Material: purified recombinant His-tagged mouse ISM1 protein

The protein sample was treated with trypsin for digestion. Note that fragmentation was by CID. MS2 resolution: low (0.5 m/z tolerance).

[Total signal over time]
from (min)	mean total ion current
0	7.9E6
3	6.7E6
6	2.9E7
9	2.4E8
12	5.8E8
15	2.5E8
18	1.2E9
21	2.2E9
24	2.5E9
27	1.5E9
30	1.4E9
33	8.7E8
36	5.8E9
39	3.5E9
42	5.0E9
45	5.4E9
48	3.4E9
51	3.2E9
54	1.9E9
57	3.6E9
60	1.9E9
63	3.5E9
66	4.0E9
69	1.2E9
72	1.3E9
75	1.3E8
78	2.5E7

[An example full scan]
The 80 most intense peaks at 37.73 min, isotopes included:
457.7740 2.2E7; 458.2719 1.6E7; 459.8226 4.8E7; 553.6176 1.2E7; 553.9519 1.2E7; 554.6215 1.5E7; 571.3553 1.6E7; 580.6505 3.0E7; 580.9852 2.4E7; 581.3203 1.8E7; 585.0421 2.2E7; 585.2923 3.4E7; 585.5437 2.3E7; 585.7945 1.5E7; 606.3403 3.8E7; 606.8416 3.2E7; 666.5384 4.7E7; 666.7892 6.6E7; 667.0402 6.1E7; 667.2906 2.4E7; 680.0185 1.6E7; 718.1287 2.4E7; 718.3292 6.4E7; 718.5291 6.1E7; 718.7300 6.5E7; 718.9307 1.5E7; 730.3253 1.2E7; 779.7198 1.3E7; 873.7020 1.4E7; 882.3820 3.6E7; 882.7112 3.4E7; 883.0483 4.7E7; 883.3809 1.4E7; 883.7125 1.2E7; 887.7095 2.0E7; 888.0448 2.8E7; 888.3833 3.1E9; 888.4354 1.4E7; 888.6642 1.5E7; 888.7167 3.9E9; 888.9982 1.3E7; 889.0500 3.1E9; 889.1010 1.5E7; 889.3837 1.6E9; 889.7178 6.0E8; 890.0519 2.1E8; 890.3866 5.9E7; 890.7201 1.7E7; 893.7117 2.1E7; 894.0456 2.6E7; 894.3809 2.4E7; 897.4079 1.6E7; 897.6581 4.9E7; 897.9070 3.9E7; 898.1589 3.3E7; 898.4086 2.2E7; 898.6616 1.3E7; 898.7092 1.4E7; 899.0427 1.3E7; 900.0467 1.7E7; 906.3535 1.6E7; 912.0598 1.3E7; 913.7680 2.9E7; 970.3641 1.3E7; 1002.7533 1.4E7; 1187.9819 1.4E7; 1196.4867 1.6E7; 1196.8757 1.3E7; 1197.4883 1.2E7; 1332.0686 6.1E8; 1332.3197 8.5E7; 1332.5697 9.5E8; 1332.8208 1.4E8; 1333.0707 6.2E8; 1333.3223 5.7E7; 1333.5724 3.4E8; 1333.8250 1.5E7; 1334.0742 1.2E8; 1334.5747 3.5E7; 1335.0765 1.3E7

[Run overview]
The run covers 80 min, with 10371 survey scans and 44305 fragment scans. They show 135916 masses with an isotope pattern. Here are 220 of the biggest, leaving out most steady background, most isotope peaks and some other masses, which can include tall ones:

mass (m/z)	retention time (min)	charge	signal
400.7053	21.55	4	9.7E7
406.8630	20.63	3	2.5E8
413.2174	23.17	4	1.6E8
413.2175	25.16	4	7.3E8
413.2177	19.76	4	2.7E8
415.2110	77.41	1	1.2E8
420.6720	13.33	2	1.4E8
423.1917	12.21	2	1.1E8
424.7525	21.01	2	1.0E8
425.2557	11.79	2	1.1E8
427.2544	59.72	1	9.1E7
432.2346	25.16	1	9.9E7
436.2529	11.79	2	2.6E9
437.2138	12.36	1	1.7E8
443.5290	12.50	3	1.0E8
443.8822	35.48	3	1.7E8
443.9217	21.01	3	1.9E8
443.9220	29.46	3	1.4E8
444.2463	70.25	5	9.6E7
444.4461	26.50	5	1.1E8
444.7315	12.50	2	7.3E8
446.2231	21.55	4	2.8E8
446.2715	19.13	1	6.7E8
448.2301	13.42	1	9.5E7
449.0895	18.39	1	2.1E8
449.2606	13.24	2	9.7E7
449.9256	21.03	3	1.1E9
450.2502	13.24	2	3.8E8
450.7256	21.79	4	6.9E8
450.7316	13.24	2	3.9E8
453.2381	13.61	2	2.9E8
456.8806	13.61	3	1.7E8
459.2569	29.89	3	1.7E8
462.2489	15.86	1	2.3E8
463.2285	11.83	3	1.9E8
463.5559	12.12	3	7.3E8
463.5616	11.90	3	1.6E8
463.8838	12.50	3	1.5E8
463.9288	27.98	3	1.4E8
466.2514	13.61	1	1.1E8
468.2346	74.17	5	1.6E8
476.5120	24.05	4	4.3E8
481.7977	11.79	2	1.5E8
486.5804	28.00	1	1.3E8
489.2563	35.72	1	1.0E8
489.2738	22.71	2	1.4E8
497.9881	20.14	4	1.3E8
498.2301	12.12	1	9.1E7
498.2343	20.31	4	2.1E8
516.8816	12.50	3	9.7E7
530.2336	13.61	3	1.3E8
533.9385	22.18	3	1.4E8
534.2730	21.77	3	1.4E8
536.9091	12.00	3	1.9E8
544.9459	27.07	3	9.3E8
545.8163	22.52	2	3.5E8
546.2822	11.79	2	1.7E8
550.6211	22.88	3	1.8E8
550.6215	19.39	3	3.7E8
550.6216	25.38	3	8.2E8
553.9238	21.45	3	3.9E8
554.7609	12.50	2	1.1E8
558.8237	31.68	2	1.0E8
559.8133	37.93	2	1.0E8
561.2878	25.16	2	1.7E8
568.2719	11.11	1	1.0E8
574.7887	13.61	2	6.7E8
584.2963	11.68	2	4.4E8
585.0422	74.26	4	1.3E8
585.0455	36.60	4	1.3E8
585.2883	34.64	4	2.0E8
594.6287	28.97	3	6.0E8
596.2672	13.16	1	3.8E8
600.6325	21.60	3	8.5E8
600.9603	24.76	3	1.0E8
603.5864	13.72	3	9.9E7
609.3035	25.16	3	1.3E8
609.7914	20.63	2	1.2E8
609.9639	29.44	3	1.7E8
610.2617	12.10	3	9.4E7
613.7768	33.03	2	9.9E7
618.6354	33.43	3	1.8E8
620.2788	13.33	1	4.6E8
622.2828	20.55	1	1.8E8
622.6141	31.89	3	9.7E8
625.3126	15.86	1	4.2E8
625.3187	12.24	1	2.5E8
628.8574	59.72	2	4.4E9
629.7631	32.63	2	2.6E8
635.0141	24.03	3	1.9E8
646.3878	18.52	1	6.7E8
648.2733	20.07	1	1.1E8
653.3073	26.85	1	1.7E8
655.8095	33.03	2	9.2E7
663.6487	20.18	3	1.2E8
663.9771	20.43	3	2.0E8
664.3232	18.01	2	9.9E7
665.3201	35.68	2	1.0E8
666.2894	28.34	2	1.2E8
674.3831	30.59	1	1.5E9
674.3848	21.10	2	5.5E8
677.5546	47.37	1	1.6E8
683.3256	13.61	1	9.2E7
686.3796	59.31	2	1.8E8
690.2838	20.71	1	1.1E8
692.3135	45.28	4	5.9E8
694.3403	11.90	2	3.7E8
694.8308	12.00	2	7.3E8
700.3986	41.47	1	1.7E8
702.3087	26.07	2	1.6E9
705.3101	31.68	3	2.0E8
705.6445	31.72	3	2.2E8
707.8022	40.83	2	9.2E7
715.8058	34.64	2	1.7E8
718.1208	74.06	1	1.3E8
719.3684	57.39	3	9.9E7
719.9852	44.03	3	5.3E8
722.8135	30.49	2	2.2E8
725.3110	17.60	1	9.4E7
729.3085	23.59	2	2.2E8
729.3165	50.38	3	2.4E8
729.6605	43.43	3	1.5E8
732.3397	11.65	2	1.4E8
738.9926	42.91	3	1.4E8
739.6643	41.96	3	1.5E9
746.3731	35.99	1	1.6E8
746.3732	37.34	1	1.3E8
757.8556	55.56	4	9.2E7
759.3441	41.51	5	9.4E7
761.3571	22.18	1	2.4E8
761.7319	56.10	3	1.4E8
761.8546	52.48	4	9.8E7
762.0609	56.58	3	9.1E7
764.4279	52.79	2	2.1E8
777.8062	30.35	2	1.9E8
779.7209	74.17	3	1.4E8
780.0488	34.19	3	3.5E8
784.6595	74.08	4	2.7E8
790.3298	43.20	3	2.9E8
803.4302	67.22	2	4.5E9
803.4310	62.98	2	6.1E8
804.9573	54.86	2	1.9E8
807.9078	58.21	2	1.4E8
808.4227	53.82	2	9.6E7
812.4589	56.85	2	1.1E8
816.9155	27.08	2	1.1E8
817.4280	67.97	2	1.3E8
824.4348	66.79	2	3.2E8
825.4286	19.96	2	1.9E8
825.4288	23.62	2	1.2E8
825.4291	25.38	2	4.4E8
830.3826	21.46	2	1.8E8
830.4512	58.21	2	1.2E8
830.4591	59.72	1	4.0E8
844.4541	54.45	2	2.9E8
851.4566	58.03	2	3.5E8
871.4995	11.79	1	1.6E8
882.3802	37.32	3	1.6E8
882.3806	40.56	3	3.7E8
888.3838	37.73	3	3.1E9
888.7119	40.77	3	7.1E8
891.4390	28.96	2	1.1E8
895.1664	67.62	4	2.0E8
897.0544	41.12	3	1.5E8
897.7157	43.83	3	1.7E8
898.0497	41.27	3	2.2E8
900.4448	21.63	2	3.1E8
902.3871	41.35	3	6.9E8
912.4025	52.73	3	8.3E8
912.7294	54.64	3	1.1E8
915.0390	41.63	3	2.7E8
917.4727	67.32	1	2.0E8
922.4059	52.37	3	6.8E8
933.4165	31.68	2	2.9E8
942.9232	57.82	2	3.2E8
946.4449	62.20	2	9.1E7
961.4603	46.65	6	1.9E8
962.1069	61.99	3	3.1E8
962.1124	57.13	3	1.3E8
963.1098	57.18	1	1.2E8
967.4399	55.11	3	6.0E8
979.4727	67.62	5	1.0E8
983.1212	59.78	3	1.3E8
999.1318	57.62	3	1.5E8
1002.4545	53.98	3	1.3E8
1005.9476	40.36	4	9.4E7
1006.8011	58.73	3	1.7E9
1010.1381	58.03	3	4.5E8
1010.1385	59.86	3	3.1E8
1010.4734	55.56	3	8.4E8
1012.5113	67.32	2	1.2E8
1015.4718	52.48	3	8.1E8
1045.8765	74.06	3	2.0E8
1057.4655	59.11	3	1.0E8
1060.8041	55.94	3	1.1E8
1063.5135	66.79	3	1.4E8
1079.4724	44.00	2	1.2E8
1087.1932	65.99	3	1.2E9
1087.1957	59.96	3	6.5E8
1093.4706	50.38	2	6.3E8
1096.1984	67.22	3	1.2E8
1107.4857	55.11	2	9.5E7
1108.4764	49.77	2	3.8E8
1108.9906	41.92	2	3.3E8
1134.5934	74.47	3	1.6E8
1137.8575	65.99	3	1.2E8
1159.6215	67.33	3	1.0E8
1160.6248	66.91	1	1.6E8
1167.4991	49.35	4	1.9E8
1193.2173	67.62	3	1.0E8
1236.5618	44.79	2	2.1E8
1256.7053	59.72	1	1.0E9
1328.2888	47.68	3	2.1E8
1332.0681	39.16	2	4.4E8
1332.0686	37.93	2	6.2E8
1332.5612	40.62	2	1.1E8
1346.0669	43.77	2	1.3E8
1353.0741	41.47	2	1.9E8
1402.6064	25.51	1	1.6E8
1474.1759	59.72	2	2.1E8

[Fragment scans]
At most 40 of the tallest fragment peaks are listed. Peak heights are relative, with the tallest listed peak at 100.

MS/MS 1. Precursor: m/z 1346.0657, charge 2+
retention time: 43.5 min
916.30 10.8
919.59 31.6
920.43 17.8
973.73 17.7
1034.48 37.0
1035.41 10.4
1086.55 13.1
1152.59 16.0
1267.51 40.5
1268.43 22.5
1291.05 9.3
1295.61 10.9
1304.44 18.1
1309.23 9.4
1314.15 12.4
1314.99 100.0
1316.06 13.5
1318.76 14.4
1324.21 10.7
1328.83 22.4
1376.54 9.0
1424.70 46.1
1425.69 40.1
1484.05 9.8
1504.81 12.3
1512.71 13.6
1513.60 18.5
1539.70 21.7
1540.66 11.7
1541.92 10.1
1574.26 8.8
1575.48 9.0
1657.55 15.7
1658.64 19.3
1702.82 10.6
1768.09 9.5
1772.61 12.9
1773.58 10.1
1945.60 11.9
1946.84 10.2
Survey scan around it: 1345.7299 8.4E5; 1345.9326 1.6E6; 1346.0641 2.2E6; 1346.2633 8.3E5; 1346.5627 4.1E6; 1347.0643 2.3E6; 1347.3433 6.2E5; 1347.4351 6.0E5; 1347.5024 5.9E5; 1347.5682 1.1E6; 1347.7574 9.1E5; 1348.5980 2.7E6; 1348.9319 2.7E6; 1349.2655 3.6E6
Proposed sequence: no confident match

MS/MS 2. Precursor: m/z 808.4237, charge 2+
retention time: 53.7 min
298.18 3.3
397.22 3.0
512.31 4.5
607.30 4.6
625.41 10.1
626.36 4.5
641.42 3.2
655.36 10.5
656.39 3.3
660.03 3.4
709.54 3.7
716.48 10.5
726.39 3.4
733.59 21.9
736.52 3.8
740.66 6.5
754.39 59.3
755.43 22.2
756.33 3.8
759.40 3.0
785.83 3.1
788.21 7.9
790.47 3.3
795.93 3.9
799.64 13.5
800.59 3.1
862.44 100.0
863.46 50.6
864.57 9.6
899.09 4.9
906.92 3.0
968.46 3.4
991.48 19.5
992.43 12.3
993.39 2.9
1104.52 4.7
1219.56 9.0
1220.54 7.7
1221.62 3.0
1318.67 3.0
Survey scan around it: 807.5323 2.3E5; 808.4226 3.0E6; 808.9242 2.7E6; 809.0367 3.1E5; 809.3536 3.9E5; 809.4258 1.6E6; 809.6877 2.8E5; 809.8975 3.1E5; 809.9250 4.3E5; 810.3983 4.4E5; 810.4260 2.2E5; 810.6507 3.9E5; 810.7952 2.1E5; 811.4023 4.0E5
Proposed sequence: AILVDLEPGTMDSVR (prob. 0.99)
Protein: Tubulin beta-5 chain (Tubb5, P99024) (or a close relative)
Ions assigned: y8 at 862.44 | b7 at 754.39 | y8+i at 863.46 | b7+i at 755.43 | y9 at 991.48 | p-H2O(2+) at 799.64 | y9+i at 992.43 | y13(2+) at 716.48 | b6 at 625.41 | y11 at 1219.56 | y11+i at 1220.54 | y10 at 1104.52 | b5 at 512.31 | b6+i at 626.36 | b7-H2O at 736.52 | y12(2+) at 660.03 | a7 at 726.39 | b3 at 298.18 | b4 at 397.22 | y12 at 1318.67

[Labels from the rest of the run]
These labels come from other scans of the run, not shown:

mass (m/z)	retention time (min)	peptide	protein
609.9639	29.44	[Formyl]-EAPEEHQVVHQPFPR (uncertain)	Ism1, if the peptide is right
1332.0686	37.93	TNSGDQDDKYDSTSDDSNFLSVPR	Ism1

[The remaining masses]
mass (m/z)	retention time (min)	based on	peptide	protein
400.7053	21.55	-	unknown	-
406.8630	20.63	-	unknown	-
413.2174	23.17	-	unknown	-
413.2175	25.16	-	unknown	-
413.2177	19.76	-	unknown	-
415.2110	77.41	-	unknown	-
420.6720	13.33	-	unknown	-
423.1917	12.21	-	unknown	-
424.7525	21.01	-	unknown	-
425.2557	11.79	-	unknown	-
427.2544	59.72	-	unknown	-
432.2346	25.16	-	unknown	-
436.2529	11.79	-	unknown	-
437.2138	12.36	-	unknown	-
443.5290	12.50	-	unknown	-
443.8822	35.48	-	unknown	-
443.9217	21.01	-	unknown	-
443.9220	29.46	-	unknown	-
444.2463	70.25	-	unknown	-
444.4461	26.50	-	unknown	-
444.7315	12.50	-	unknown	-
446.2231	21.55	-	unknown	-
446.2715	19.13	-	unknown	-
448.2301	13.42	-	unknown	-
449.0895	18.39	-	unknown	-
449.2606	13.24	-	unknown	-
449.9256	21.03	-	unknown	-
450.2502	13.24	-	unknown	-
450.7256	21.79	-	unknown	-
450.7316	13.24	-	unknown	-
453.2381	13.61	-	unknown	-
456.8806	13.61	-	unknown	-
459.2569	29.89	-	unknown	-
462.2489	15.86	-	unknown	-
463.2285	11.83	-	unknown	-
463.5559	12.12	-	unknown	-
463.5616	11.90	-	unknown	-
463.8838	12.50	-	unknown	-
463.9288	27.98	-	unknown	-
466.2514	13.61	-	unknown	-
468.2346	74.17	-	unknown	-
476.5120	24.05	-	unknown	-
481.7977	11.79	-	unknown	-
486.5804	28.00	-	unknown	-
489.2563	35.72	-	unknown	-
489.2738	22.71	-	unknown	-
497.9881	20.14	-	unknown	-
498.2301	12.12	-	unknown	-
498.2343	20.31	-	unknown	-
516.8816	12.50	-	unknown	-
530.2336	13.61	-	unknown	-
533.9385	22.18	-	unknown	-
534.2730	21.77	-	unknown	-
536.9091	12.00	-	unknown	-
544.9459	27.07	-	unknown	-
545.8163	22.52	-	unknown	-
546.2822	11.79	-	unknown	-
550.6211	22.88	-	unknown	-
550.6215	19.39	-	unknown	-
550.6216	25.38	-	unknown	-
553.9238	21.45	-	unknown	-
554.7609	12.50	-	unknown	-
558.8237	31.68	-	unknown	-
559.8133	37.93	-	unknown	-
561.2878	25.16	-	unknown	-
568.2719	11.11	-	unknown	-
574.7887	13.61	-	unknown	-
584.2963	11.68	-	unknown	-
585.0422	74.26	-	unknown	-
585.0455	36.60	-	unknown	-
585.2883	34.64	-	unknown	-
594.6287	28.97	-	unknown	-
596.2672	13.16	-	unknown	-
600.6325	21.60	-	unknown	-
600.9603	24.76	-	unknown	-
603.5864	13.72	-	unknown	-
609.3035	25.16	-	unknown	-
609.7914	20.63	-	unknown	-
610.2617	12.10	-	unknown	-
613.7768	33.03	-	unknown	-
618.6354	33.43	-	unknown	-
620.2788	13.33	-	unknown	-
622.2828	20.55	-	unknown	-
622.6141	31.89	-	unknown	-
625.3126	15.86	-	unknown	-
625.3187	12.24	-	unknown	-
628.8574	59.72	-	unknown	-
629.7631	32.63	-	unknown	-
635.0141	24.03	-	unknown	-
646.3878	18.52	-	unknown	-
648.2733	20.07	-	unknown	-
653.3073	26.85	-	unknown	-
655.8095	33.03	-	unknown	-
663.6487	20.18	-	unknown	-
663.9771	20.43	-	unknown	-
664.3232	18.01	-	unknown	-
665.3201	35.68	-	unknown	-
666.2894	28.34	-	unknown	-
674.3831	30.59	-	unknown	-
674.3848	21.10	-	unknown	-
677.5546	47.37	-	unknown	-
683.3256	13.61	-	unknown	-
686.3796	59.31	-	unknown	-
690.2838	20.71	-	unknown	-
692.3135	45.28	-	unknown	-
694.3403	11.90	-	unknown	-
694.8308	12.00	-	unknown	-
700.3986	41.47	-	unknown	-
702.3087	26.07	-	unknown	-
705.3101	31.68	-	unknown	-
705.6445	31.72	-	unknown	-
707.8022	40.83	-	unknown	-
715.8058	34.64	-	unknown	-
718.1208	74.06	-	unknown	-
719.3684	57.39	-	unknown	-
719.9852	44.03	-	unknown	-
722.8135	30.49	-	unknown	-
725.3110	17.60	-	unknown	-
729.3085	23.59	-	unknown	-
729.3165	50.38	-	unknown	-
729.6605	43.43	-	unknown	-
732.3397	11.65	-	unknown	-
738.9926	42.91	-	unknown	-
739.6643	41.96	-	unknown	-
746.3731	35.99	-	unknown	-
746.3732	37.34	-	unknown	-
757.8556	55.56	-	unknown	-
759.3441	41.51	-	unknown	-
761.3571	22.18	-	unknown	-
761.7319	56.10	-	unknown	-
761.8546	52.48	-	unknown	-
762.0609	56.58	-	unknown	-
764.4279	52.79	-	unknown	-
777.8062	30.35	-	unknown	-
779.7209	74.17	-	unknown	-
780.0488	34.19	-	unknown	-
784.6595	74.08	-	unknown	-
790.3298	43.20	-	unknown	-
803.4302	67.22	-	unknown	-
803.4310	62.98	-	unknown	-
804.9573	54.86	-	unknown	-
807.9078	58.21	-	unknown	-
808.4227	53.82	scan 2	AILVDLEPGTMDSVR	Tubb5 (or a close relative)
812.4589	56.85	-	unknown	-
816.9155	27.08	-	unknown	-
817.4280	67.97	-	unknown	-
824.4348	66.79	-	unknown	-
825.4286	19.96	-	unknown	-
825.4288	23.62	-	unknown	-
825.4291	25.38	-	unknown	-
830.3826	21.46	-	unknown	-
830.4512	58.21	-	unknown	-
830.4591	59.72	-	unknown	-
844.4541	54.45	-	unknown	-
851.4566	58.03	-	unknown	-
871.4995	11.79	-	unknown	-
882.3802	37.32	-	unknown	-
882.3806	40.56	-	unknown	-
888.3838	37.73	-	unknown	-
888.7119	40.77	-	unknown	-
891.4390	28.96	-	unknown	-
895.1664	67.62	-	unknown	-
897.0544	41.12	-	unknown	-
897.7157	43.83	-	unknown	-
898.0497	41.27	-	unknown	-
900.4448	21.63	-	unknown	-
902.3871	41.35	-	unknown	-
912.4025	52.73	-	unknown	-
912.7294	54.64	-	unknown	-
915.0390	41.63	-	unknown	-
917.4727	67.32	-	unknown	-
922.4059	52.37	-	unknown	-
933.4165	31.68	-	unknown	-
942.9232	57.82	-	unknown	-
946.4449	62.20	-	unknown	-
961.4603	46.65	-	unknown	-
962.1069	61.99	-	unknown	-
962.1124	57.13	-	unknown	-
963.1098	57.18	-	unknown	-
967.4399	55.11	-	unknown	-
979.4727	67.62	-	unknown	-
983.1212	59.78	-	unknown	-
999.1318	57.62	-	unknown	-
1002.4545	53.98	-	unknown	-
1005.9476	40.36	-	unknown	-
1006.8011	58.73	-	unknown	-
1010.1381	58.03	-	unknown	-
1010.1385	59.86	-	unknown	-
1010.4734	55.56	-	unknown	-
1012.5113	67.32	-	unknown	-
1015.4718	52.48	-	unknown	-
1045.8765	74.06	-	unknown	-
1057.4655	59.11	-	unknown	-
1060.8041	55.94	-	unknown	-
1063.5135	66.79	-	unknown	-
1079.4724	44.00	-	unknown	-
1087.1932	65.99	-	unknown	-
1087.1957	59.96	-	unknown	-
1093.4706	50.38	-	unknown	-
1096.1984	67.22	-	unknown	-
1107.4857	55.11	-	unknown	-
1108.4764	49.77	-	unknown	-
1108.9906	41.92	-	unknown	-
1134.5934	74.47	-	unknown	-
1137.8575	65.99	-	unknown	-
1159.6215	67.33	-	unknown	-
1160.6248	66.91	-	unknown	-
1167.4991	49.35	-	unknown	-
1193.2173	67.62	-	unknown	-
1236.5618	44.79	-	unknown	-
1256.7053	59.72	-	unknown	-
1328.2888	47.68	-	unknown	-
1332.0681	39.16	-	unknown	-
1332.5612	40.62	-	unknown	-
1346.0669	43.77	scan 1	unknown	-
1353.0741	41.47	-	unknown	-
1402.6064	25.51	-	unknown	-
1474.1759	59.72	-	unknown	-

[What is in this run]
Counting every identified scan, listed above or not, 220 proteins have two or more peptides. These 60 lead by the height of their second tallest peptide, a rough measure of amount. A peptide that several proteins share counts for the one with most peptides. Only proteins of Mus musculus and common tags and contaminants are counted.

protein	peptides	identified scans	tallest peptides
Isthmin-1 (Ism1, A2ATD1)	95	756	2.8E9 2.5E9 6.1E8
Actin, cytoplasmic 2 (Actg1, P63260)	14	39	7.8E7 5.1E7 2.1E7
Elongation factor 1-alpha 1 (Eef1a1, P10126)	11	17	8.2E7 2.3E7 2.3E7
Trypsin (P00761, Sus scrofa), a common contaminant	5	14	5.6E7 2.2E7 2.2E7
Tubulin alpha-1B chain (Tuba1b, P05213) (or a close relative)	14	29	5.4E7 1.7E7 8.8E6
T-complex protein 1 subunit delta (Cct4, P80315)	15	20	1.7E7 1.6E7 1.1E7
Protein disulfide-isomerase A6 (Pdia6, Q922R8)	11	20	2.0E7 1.6E7 6.4E6
Elongation factor 2 (Eef2, P58252)	27	40	7.2E7 1.5E7 8.0E6
Heat shock 70 kDa protein 1A (Hspa1a, Q61696) (or a close relative)	19	38	2.5E8 1.5E7 1.5E7
Splicing factor, proline- and glutamine-rich (Sfpq, Q8VIJ6)	27	50	2.1E7 1.4E7 8.7E6
Heat shock protein HSP 90-beta (Hsp90ab1, P11499)	23	43	1.8E7 1.4E7 1.1E7
Pyruvate kinase PKM (Pkm, P52480)	20	30	1.7E7 1.4E7 4.5E6
Ubiquitin-like modifier-activating enzyme 1 (Uba1, Q02053)	15	23	1.3E7 1.1E7 6.0E6
Importin subunit beta-1 (Kpnb1, P70168)	5	9	1.7E7 1.0E7 4.4E6
Interleukin enhancer-binding factor 3 (Ilf3, Q9Z1X4)	10	19	1.3E7 9.5E6 9.3E6
Isthmin 1, angiogenesis inhibitor (Ism1, V9GXR4)	3	23	8.9E7 9.3E6 1.2E6
Non-POU domain-containing octamer-binding protein (Nono, Q99K48)	13	28	3.1E7 9.2E6 4.1E6
T-complex protein 1 subunit beta (Cct2, P80314)	13	21	1.8E7 8.6E6 4.6E6
T-complex protein 1 subunit theta (Cct8, P42932)	13	17	1.1E7 7.5E6 4.9E6
T-complex protein 1 subunit eta (Cct7, P80313)	12	16	8.2E6 7.2E6 3.5E6
Prelamin-A/C (Lmna, P48678)	8	11	1.4E7 7.1E6 5.0E6
SERPINE1 mRNA-binding protein 1 (Serbp1, Q9CY58)	10	14	7.7E6 7.0E6 2.8E6
T-complex protein 1 subunit gamma (Cct3, P80318)	23	40	8.0E7 6.7E6 6.4E6
Heterogeneous nuclear ribonucleoprotein L (Hnrnpl, Q8R081)	8	10	1.1E7 6.4E6 2.3E6
Splicing factor 3A subunit 1 (Sf3a1, Q8K4Z5)	8	9	2.2E7 6.0E6 2.3E6
Elongation factor 1-gamma (Eef1g, Q9D8N0)	5	7	1.2E7 6.0E6 3.4E6
T-complex protein 1 subunit epsilon (Cct5, P80316)	12	16	8.4E6 5.4E6 3.2E6
Talin-1 (Tln1, P26039)	19	22	9.2E6 5.2E6 3.1E6
Heat shock cognate 71 kDa protein (Hspa8, P63017)	10	15	1.3E7 5.2E6 4.2E6
T-complex protein 1 subunit zeta (Cct6a, P80317)	10	18	1.2E7 5.0E6 4.5E6
Cytoplasmic FMR1-interacting protein 2 (Cyfip2, Q5SQX6)	5	5	8.9E6 4.9E6 1.3E6
D-3-phosphoglycerate dehydrogenase (Phgdh, Q61753)	7	9	1.1E7 4.7E6 1.6E6
Splicing factor 3B subunit 3 (Sf3b3, Q921M3)	5	7	5.7E6 4.6E6 1.2E6
Heat shock 70 kDa protein 1-like (Hspa1l, P16627)	3	11	2.0E7 4.4E6 2.9E6
Tubulin beta-4B chain (Tubb4b, P68372)	17	25	4.9E6 4.3E6 4.3E6
RuvB-like 1 (Ruvbl1, P60122)	8	8	6.8E6 4.2E6 3.1E6
Nidogen-1 (Nid1, P10493)	4	4	6.0E6 4.1E6 1.3E6
ELAV-like protein 1 (Elavl1, P70372)	3	3	7.4E6 4.1E6 0
Eukaryotic translation initiation factor 3 subunit A (Eif3a, P23116)	10	10	9.0E6 4.0E6 3.0E6
ATP-citrate synthase (Acly, Q91V92)	7	9	1.1E7 4.0E6 2.7E6
Exportin-1 (Xpo1, Q6P5F9)	7	8	5.2E6 3.6E6 2.2E6
Peroxidasin homolog (Pxdn, Q3UQ28)	7	8	3.7E6 3.5E6 1.3E6
Heterogeneous nuclear ribonucleoprotein H (Hnrnph1, O35737)	9	15	5.2E7 3.4E6 2.2E6
Cytosolic acyl coenzyme A thioester hydrolase (Acot7, Q91V12)	2	3	4.3E6 3.3E6
Spliceosome RNA helicase Ddx39b (Ddx39b, Q9Z1N5)	2	2	8.2E6 3.3E6
Clathrin heavy chain 1 (Cltc, Q68FD5)	7	7	4.4E6 3.2E6 2.3E6
T-complex protein 1 subunit alpha (Tcp1, P11983)	16	19	2.3E7 3.0E6 2.2E6
Keratin, type II cytoskeletal 1 (KRT1, P04264, Homo sapiens), a common contaminant	10	13	2.3E7 2.9E6 2.0E6
Alpha-enolase (Eno1, P17182)	5	7	7.0E6 2.9E6 1.4E6
Kinesin-1 heavy chain (Kif5b, Q61768)	9	10	1.8E7 2.8E6 2.3E6
Angiomotin (Amot, Q8VHG2)	6	6	4.2E6 2.8E6 1.5E6
Eukaryotic translation initiation factor 3 subunit C (Eif3c, Q8R1B4)	12	14	4.2E6 2.7E6 1.9E6
Endoplasmic reticulum chaperone BiP (Hspa5, P20029)	10	12	3.9E6 2.7E6 1.7E6
ATP-dependent RNA helicase A (Dhx9, O70133)	9	10	3.8E6 2.6E6 6.6E5
Far upstream element-binding protein 2 (Khsrp, Q3U0V1)	7	7	6.0E6 2.6E6 2.1E6
Tubulin beta-5 chain (Tubb5, P99024)	3	5	9.6E7 2.5E6 0
ATP-dependent RNA helicase DDX42 (Ddx42, Q810A7)	16	18	2.9E6 2.4E6 2.2E6
DNA replication licensing factor MCM2 (Mcm2, P97310)	5	5	4.2E6 2.4E6 9.1E5
Platelet-derived growth factor subunit A (Pdgfa, P20033)	2	2	2.7E6 2.4E6
Keratin, type I cytoskeletal 9 (KRT9, P35527, Homo sapiens), a common contaminant	11	17	3.9E6 2.3E6 2.3E6